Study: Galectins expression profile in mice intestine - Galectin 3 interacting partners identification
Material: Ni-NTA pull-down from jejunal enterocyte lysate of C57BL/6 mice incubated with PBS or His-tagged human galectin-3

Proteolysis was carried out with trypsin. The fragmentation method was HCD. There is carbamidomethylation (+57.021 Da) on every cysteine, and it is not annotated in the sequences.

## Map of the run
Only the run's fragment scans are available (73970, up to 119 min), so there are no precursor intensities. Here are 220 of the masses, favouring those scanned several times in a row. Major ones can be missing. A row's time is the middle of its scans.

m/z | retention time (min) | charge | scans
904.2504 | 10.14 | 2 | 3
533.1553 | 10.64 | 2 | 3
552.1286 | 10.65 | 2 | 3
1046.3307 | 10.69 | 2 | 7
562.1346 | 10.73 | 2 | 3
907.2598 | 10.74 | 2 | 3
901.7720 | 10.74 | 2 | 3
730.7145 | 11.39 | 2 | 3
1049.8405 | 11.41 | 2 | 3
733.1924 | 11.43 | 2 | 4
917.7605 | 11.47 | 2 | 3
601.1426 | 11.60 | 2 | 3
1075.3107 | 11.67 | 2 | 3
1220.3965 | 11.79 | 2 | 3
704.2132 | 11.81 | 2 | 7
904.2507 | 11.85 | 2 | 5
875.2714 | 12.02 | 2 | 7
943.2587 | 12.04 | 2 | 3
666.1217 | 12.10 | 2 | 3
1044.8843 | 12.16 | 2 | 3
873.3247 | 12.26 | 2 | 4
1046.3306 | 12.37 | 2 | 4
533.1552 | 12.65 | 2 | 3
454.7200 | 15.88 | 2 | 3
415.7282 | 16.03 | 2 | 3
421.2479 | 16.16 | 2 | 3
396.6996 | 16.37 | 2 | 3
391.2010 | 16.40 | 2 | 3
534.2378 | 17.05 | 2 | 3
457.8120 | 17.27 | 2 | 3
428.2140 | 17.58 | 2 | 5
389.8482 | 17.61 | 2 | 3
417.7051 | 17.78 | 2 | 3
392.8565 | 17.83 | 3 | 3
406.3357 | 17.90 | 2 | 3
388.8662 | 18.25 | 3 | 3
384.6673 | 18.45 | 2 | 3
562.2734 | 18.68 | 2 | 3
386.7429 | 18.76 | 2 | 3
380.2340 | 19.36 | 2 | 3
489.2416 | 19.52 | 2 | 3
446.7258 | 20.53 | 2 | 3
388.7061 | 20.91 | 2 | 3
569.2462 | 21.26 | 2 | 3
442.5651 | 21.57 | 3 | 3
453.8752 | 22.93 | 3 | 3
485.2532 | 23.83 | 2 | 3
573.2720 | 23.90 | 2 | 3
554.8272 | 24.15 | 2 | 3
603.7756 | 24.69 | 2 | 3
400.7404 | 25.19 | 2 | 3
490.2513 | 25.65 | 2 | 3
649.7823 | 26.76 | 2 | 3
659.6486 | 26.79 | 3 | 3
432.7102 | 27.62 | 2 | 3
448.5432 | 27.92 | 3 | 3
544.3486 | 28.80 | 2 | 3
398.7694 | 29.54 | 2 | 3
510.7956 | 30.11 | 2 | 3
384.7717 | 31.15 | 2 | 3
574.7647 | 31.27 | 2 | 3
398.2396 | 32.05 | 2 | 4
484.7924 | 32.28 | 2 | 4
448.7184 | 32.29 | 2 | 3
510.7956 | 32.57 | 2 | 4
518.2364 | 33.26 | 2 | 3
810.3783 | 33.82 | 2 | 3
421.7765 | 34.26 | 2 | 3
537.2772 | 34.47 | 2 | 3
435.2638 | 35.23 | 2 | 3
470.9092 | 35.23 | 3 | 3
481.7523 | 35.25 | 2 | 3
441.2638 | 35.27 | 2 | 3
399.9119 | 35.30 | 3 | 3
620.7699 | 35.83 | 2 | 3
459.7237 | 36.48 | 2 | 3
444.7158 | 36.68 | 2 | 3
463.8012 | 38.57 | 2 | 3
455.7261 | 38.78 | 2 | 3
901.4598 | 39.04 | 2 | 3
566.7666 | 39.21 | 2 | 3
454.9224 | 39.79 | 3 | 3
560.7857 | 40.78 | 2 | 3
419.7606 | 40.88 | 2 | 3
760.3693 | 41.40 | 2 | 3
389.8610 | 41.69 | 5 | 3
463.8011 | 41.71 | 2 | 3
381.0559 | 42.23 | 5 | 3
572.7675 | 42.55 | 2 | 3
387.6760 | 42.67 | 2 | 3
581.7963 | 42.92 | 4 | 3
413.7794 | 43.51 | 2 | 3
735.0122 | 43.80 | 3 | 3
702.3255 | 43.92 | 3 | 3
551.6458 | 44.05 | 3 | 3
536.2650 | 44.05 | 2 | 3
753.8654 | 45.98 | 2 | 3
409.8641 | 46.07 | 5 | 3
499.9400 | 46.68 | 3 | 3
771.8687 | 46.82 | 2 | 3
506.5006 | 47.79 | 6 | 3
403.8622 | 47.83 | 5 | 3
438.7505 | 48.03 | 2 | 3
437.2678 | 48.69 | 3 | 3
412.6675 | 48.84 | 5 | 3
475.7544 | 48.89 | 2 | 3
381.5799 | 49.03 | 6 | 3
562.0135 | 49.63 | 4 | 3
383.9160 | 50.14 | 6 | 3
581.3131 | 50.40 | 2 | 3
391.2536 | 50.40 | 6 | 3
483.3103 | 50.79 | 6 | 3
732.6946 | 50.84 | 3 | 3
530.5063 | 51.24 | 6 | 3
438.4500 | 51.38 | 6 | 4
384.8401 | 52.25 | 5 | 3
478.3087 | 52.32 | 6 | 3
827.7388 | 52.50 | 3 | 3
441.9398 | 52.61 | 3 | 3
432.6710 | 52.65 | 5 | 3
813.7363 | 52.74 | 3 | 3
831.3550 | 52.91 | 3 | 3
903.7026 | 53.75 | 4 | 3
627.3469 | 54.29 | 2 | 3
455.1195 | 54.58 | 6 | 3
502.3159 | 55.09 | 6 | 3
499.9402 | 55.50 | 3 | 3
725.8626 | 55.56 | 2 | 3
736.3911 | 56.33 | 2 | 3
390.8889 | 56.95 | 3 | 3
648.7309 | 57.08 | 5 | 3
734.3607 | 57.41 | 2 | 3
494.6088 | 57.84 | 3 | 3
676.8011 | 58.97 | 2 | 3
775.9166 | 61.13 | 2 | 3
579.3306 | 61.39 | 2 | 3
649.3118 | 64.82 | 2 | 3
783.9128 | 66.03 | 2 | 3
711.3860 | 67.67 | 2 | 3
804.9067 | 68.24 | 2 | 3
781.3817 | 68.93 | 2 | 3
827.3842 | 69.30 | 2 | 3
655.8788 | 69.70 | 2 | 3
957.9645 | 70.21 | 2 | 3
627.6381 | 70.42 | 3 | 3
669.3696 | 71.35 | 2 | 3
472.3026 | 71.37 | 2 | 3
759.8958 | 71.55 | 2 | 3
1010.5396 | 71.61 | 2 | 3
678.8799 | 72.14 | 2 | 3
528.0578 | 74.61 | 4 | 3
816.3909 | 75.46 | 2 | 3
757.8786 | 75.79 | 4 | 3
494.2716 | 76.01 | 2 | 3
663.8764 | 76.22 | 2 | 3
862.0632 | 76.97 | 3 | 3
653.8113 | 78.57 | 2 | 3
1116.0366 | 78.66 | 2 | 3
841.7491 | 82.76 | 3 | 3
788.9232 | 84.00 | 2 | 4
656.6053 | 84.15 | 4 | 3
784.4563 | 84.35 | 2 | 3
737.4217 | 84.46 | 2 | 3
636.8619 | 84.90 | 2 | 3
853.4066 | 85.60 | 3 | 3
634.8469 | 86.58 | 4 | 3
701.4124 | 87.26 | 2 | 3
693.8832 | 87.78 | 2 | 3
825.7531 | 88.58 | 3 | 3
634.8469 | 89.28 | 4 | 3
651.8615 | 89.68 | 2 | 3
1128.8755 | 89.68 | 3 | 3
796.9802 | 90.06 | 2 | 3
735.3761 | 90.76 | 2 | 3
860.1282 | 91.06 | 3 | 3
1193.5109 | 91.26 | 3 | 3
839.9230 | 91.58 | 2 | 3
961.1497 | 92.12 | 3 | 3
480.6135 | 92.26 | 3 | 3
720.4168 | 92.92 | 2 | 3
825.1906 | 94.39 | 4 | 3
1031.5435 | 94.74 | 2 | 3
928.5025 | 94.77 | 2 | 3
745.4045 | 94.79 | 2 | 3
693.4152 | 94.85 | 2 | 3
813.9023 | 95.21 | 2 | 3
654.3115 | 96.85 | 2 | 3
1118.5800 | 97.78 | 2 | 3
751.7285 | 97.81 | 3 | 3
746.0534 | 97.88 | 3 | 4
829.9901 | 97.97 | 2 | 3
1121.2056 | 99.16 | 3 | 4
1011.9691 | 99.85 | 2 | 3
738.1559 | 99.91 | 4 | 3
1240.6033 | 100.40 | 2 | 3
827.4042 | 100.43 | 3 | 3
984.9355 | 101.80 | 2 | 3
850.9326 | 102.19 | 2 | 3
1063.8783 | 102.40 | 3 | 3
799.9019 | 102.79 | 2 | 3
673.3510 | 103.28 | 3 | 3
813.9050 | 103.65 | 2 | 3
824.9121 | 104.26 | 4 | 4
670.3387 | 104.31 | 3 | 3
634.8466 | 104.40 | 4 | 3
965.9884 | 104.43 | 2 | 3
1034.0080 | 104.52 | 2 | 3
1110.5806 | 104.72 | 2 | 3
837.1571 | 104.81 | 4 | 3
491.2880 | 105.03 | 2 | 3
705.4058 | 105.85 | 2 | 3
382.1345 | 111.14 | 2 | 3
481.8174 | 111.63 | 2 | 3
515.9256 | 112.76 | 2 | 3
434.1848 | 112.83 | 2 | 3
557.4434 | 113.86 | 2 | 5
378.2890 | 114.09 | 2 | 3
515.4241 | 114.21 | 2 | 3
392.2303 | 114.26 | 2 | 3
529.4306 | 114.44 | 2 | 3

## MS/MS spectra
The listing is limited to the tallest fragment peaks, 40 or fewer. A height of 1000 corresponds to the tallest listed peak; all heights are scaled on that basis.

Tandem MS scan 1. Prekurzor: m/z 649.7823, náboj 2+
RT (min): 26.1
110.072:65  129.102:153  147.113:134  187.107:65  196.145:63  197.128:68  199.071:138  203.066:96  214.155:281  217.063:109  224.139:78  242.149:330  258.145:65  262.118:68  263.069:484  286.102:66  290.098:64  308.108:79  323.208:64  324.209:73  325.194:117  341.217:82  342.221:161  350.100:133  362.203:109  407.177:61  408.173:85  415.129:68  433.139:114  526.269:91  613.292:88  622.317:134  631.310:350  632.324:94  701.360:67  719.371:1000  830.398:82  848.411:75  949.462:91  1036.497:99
Call: M(ox)DSTEPPYSQK
Assignment confidence: near certain
Other contenders: none
Peaks accounted for:
y1-H2O 129.10
y1 147.11
b2-CH4SO 199.07
int. DS 203.07
y2-NH3 258.15
b2 263.07
b3-CH4SO 286.10
b3 350.10
y3 362.20
b4-H2O 433.14
y5 622.32
y6-H2O 701.36
y6 719.37
y7-H2O 830.40
y7 848.41
y8 949.46
y9 1036.50

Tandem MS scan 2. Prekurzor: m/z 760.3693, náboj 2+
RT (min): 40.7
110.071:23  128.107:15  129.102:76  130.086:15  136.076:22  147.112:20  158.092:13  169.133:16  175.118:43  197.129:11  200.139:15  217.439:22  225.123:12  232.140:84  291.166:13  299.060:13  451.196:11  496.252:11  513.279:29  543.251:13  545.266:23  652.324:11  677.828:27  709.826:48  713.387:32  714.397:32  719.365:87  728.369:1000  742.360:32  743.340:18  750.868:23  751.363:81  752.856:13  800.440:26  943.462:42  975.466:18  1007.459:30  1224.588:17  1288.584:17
Call: (ac)-LSNRPAFM(ox)PSEGR
Assignment confidence: long shot
Other contenders: none
Peaks accounted for:
a1 128.11
y1-NH3 158.09
y1 175.12
b2-H2O 225.12
y2 232.14
b4-NH3 496.25
b4 513.28
y5 545.27
parent-CH4SO++ 728.37
parent-H2O++ 751.36
y9-CH4SO 943.46
b8 975.47
y9 1007.46
b11 1288.58

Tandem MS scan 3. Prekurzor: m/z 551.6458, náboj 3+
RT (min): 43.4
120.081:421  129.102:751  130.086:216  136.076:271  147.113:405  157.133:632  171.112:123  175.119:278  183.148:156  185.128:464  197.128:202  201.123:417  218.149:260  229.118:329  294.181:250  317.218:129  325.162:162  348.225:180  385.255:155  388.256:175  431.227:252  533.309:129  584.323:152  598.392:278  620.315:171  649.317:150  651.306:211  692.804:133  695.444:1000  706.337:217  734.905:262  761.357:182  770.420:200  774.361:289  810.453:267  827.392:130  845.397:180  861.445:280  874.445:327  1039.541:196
Call: IASTLKDNDPPIAVAK
Assignment confidence: near certain
Other contenders: none
Peaks accounted for:
y1-H2O 129.10
y1-NH3 130.09
y1 147.11
a2 157.13
int. AV 171.11
b2 185.13
y2-NH3 201.12
y2 218.15
y3 317.22
y7++ 348.23
y4 388.26
y11++ 584.32
y6 598.39
y7 695.44
y14++ 734.91
y15++ 770.42
y10 1039.54

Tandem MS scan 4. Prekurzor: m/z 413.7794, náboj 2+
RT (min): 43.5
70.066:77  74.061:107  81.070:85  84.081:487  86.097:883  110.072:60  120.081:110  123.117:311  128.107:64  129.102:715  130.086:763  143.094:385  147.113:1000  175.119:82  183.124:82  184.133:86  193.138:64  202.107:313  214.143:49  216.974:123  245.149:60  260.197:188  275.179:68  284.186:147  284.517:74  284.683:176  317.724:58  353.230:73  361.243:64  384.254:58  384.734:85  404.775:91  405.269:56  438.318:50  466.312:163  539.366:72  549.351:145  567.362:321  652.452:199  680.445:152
Call: (+26)-RGILTLK
Assignment confidence: very likely
Other contenders: none
Peaks accounted for:
immonium T 74.06
immonium K-NH3 84.08
immonium L/I 86.10
y1-H2O 129.10
y1-NH3 130.09
y1 147.11
b1 183.12
y2 260.20
b5-H2O++ 275.18
b5++ 284.19
b3 353.23
y3 361.24
parent-H2O++ 404.78
parent-NH3++ 405.27
a4 438.32
b4 466.31
a5 539.37
b5-H2O 549.35
b5 567.36
a6 652.45
b6 680.45

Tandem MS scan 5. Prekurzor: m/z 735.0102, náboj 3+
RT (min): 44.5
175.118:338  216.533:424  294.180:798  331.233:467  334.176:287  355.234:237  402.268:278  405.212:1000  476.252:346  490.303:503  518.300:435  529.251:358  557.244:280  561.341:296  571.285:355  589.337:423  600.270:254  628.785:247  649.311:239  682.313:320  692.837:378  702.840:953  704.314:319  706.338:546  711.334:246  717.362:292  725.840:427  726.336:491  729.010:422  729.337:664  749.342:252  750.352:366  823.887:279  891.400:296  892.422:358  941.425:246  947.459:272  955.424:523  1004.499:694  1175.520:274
Call: ASFNHFDKDHGGALGPEEFK
Assignment confidence: near certain
Other contenders: none
Peaks accounted for:
y2 294.18
y3-H2O 405.21
a5 529.25
b5 557.24
y11++ 571.29
b10++ 600.27
b11++ 628.79
y5 649.31
y13++ 692.84
b6 704.31
y6 706.34
y19+++ 711.33
parent-H2O+++ 729.01
parent-NH3+++ 729.34
b14++ 749.34
y14++ 750.35
y15++ 823.89
y16++ 892.42
b18++ 955.42
y10 1004.50

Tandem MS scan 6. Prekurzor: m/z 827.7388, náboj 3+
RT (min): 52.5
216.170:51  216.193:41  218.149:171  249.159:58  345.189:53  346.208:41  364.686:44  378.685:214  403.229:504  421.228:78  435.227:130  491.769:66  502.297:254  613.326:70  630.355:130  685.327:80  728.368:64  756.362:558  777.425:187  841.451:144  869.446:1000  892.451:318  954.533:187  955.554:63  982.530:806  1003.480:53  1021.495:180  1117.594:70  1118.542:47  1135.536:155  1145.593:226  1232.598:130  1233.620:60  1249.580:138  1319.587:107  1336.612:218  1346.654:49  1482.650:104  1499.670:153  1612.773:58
Call: TSRPENAIIYSNNEDFQVGQAK
Assignment confidence: near certain
Other contenders: none
Peaks accounted for:
y2 218.15
b3 345.19
y3 346.21
b7++ 378.69
y4 403.23
b8++ 435.23
b9++ 491.77
y5 502.30
y6-NH3 613.33
y6 630.36
b6 685.33
a7 728.37
b7 756.36
y7 777.43
a8 841.45
b8 869.45
y8 892.45
a9 954.53
b9 982.53
y9-H2O 1003.48
y9 1021.50
a10 1117.59
y10 1135.54
b10 1145.59
y11 1249.58
y12-NH3 1319.59
y12 1336.61
y13-NH3 1482.65
y13 1499.67

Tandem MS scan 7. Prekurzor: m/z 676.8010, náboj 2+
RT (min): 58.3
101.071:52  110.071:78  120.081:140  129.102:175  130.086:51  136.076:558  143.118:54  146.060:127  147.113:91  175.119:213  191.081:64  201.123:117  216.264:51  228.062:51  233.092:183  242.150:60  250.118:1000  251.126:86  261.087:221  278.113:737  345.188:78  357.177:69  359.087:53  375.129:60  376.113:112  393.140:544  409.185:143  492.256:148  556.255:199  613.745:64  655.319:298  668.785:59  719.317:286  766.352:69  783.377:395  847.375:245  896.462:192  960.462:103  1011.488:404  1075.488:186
Call: NYDIQYFSM(ox)R
Assignment confidence: near certain
Other contenders: none
Peaks accounted for:
immonium Q 101.07
immonium F 120.08
immonium Y 136.08
y1 175.12
int. IQ 242.15
a2 250.12
b2-NH3 261.09
b2 278.11
y3-CH4SO 345.19
int. DIQ 357.18
b3-H2O 375.13
b3-NH3 376.11
b3 393.14
y3 409.19
y4-CH4SO 492.26
y4 556.26
y5-CH4SO 655.32
y5 719.32
y6-CH4SO 783.38
y6 847.38
y7-CH4SO 896.46
y7 960.46
y8-CH4SO 1011.49
y8 1075.49

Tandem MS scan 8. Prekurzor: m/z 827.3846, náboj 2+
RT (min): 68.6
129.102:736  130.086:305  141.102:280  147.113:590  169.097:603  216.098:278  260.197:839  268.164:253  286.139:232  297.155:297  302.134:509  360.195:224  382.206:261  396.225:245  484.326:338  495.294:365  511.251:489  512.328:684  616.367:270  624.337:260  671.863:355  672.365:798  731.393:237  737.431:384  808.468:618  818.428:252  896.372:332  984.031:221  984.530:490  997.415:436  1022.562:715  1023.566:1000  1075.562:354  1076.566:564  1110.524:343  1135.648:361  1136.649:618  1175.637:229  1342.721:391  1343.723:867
Call: SDVLELTDENFESR
Assignment confidence: likely
Other contenders: none
Peaks accounted for:
b3 302.13
y7 896.37
y8 997.42
y9 1110.52

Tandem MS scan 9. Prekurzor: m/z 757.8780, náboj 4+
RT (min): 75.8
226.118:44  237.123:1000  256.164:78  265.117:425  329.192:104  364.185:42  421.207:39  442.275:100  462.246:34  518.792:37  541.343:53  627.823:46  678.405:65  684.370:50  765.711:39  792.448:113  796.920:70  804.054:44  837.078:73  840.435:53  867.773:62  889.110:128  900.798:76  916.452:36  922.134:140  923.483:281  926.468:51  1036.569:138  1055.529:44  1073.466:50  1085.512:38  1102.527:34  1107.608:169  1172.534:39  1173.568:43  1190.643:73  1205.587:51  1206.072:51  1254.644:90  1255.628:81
Call: TYVGVVDGEKEGDSPQLM(ox)AIMNHVLGPR
Assignment confidence: near certain
Other contenders: none
Peaks accounted for:
int. PQ 226.12
a2 237.12
int. VGV 256.16
b2 265.12
y3 329.19
b3 364.19
b4 421.21
y4 442.28
y8++ 462.25
y9++ 518.79
y5 541.34
y11++ 627.82
y6 678.41
y12++ 684.37
y21+++ 765.71
y7 792.45
y14++ 796.92
y22+++ 804.05
y23+++ 837.08
y15++ 840.44
y25+++ 889.11
y26+++ 922.13
y8 923.48
y17++ 926.47
y9 1036.57
y10 1107.61
y11-CH4SO 1190.64
y22++ 1205.59
y11 1254.64

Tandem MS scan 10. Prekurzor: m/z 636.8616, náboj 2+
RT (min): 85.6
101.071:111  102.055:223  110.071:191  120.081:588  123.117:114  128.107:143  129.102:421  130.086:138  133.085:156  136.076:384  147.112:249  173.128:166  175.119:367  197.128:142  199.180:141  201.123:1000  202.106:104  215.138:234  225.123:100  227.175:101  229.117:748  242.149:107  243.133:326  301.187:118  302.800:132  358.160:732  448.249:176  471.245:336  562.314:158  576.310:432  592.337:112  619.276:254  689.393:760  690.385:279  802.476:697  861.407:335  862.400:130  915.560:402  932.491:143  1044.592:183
Call: DLELLIQTATR
Assignment confidence: near certain
Other contenders: none
Peaks accounted for:
immonium Q 101.07
immonium E 102.06
y1 175.12
int. LL-CO 199.18
a2 201.12
int. LE-CO 215.14
int. LE-H2O 225.12
int. LL 227.18
b2 229.12
int. IQ 242.15
int. LE 243.13
b3 358.16
y4 448.25
b4 471.25
y5 576.31
y6 689.39
y7 802.48
y8 915.56

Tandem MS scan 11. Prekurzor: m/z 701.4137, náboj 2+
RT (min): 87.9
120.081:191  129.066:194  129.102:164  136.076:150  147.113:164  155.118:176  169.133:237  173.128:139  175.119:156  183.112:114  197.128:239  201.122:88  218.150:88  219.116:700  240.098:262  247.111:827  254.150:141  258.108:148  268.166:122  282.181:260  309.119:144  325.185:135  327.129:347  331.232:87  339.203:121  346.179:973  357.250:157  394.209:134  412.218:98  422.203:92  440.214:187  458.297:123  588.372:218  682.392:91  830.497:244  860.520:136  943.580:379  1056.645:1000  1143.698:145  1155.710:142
Call: M(ox)VVPVAALFTPLK
Assignment confidence: near certain
Other contenders: none
Peaks accounted for:
immonium F 120.08
y1-H2O 129.10
y1 147.11
int. VP-CO 169.13
b2-CH4SO 183.11
int. VP 197.13
a2 219.12
b2 247.11
int. PVA 268.17
b3-CH4SO 282.18
int. PVAA 339.20
b3 346.18
y3 357.25
y4 458.30
y8 860.52
y10 1056.65
y11 1155.71

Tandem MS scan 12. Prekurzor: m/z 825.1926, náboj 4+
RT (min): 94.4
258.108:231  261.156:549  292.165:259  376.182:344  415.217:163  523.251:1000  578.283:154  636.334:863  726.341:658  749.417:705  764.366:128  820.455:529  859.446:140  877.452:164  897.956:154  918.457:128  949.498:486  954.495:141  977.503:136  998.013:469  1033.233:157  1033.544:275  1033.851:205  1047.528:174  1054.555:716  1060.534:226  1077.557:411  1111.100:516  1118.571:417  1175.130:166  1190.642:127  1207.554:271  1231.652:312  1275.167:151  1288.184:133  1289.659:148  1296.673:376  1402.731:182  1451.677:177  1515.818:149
Call: SIVDYKPSLDLLEQQHQLIQEALIFDNK
Assignment confidence: near certain
Other contenders: none
Peaks accounted for:
int. EQ 258.11
y2 261.16
int. YK 292.17
y3 376.18
b4 415.22
y4 523.25
b5 578.28
y5 636.33
y6 749.42
y7 820.46
y8 949.50
y16++ 977.50
b17++ 998.01
b18++ 1054.56
y9-NH3 1060.53
y9 1077.56
b19++ 1111.10
b10 1118.57
b20++ 1175.13
y10 1190.64
b11 1231.65
b22++ 1275.17
y22-NH3++ 1288.18

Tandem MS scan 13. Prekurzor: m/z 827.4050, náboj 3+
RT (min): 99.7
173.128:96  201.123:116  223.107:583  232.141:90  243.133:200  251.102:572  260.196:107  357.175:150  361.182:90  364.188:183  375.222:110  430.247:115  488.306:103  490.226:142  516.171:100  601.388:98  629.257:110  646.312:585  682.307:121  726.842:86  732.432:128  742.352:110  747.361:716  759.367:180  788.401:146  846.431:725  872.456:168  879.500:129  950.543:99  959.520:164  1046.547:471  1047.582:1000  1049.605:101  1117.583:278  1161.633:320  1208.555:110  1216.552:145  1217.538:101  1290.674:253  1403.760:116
Call: QAADM(ox)ILLDDNFASIVTGVEEGR
Assignment confidence: near certain
Other contenders: none
Peaks accounted for:
int. SI-CO 173.13
int. SI 201.12
y2 232.14
y3 361.18
y4 490.23
b5-NH3 516.17
b6-NH3 629.26
y6 646.31
b7-NH3 742.35
y7 747.36
b7 759.37
y8 846.43
b8 872.46
y9 959.52
y10 1046.55
y11 1117.58
b11 1216.55

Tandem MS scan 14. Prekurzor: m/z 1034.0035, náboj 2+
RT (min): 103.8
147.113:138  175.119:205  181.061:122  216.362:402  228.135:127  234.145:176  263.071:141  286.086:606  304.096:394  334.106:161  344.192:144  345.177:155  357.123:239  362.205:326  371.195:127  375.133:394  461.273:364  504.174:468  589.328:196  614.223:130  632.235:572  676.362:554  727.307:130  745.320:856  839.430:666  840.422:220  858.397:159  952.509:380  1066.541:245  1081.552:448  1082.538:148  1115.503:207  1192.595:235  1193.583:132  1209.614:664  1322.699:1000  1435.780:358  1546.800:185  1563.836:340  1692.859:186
Call: (ac)-NM(ox)AEQIIQEIYSQVQSK
Assignment confidence: very likely
Other contenders: none
Peaks accounted for:
y1 147.11
int. QV 228.14
y2 234.15
b2-H2O 286.09
b2 304.10
y3-H2O 344.19
y3-NH3 345.18
b3-H2O 357.12
y3 362.21
int. EQI 371.20
b3 375.13
y4 461.27
b4 504.17
y5 589.33
b5-H2O 614.22
b5 632.24
y6 676.36
b6-H2O 727.31
b6 745.32
y7 839.43
b7 858.40
y8 952.51
y9 1081.55
b9 1115.50
y10 1209.61
y11 1322.70
y12 1435.78
y13-NH3 1546.80
y13 1563.84

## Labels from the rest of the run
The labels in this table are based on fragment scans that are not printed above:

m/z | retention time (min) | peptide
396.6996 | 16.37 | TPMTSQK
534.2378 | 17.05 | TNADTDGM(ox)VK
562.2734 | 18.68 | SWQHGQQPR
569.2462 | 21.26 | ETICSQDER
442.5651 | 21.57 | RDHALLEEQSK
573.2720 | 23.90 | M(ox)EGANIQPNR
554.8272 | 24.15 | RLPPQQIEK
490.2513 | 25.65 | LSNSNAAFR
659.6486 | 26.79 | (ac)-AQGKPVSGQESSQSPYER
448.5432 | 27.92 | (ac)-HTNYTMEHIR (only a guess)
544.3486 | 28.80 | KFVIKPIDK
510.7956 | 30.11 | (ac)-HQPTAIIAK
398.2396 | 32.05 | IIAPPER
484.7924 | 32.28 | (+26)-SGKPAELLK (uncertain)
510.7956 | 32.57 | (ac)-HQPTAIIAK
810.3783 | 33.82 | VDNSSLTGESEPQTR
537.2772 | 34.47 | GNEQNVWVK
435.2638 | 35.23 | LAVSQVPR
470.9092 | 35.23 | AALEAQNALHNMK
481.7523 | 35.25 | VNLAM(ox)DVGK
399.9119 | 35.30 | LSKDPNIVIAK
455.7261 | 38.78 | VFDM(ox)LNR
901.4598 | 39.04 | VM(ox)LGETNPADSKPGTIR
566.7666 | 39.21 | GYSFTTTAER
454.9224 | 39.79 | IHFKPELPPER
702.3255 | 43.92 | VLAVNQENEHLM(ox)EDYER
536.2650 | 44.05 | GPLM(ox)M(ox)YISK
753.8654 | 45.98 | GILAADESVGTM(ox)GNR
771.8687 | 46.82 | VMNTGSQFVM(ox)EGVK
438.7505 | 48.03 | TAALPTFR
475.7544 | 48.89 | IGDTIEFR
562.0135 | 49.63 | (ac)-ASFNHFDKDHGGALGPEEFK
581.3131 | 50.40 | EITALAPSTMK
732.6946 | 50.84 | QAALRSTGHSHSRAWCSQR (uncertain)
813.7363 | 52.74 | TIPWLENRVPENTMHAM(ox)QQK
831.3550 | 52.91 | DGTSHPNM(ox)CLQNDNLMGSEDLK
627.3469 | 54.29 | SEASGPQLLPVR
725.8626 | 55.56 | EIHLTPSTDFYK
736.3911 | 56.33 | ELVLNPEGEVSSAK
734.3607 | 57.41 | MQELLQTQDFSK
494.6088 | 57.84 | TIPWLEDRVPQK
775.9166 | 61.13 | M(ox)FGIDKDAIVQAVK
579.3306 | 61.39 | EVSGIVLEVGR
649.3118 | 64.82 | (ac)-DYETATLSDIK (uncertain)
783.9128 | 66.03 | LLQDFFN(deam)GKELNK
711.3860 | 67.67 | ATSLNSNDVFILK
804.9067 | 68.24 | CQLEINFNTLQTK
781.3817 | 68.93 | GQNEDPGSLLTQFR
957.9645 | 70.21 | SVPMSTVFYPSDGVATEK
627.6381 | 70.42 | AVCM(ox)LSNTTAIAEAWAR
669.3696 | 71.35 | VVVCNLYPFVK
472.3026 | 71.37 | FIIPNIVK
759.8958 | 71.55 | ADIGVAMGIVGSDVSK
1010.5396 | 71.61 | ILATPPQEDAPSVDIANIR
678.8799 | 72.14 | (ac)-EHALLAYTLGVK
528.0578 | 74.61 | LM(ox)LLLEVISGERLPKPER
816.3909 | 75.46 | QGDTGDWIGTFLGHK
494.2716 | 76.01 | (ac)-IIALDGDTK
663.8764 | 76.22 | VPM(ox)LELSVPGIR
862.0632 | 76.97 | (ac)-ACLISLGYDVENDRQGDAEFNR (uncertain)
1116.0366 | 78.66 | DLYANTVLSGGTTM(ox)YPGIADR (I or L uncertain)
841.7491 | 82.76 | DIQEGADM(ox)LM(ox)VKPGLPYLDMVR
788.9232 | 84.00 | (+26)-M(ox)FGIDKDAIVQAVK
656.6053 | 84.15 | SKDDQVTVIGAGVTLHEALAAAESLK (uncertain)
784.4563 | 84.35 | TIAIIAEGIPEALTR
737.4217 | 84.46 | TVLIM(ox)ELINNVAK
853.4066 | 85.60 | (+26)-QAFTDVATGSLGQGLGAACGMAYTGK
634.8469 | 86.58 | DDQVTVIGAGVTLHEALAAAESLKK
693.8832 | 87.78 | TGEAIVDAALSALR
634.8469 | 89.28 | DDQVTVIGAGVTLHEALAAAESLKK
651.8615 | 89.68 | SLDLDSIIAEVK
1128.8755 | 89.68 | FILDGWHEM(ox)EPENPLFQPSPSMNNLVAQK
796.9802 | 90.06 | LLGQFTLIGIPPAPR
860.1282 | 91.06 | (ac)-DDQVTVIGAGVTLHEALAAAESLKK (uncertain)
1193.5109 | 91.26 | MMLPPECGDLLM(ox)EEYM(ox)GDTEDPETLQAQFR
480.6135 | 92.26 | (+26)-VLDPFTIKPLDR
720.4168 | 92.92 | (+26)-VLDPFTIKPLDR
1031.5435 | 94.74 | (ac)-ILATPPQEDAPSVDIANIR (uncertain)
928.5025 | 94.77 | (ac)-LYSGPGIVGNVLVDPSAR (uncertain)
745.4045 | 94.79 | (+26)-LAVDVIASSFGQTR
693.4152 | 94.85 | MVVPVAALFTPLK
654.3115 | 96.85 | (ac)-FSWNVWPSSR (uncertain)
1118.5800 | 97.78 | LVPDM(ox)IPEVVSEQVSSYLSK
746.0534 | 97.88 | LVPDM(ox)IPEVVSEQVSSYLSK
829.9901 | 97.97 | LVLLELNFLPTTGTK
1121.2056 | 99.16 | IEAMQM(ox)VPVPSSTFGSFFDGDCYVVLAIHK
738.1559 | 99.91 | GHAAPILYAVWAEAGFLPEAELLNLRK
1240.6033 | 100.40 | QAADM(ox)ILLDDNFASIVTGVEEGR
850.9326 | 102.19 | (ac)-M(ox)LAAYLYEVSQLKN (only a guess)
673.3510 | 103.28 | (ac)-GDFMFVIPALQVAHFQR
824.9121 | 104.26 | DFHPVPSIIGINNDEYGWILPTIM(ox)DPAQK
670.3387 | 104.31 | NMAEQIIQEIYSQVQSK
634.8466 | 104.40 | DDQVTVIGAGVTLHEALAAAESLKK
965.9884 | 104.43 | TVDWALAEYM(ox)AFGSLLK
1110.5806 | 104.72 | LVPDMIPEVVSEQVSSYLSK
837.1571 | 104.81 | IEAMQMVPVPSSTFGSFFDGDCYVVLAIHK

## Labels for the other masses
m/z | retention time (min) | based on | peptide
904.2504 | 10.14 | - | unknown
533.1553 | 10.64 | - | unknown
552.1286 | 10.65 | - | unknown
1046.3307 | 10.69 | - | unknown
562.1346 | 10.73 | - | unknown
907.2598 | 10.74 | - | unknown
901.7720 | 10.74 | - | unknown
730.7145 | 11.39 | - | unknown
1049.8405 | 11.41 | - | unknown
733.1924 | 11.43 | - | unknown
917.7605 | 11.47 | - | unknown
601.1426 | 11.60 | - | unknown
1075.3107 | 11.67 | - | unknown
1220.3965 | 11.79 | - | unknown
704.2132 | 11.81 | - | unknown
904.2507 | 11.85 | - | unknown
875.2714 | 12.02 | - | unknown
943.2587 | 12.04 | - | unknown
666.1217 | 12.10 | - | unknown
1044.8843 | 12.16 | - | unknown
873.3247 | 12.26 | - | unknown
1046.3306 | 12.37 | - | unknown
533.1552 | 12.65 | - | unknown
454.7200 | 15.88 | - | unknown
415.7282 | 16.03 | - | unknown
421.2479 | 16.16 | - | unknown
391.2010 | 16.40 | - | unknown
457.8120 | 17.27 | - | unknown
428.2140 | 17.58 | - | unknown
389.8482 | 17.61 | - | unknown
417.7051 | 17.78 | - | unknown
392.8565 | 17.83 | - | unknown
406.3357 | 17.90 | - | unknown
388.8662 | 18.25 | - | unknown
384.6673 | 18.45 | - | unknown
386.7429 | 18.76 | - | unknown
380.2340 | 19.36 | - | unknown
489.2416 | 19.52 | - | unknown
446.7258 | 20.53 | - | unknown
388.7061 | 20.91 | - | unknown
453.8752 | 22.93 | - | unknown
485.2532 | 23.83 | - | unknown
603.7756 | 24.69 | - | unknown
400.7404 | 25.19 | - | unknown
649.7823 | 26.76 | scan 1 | M(ox)DSTEPPYSQK
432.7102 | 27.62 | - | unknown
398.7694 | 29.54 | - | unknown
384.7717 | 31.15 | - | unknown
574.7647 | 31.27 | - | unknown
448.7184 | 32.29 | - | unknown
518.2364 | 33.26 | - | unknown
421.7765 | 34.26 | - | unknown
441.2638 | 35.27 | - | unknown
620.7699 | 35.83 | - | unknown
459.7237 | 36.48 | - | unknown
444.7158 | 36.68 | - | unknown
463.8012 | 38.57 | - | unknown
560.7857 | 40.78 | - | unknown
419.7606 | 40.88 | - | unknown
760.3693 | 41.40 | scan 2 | (ac)-LSNRPAFM(ox)PSEGR (only a guess)
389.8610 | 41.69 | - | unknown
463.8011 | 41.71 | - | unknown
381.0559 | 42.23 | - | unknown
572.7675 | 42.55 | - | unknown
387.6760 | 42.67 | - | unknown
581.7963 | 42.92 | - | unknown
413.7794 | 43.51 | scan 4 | (+26)-RGILTLK
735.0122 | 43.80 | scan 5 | ASFNHFDKDHGGALGPEEFK
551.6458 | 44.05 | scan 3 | IASTLKDNDPPIAVAK
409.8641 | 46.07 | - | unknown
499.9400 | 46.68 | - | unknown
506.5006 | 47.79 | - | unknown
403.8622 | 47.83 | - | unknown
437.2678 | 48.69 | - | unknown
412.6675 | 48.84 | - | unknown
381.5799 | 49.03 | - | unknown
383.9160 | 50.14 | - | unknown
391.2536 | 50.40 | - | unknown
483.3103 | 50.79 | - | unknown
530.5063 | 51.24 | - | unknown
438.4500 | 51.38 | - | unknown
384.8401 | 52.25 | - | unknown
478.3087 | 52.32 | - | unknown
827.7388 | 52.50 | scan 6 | TSRPENAIIYSNNEDFQVGQAK
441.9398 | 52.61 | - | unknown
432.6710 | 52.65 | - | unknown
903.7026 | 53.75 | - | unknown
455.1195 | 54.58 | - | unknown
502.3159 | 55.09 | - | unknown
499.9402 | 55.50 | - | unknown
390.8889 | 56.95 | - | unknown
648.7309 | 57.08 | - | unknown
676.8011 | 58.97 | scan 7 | NYDIQYFSM(ox)R
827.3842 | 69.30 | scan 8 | SDVLELTDENFESR (uncertain)
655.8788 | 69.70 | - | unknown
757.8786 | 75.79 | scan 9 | TYVGVVDGEKEGDSPQLM(ox)AIMNHVLGPR
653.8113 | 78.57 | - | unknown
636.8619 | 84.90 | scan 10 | DLELLIQTATR
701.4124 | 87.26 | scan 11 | M(ox)VVPVAALFTPLK
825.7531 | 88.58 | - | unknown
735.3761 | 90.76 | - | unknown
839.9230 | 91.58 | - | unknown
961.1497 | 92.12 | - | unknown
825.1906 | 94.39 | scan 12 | SIVDYKPSLDLLEQQHQLIQEALIFDNK
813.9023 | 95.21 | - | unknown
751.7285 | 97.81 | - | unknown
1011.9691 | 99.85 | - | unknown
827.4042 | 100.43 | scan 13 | QAADM(ox)ILLDDNFASIVTGVEEGR
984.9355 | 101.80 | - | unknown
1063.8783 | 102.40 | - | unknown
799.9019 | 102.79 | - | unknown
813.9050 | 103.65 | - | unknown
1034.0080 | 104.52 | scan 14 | (ac)-NM(ox)AEQIIQEIYSQVQSK
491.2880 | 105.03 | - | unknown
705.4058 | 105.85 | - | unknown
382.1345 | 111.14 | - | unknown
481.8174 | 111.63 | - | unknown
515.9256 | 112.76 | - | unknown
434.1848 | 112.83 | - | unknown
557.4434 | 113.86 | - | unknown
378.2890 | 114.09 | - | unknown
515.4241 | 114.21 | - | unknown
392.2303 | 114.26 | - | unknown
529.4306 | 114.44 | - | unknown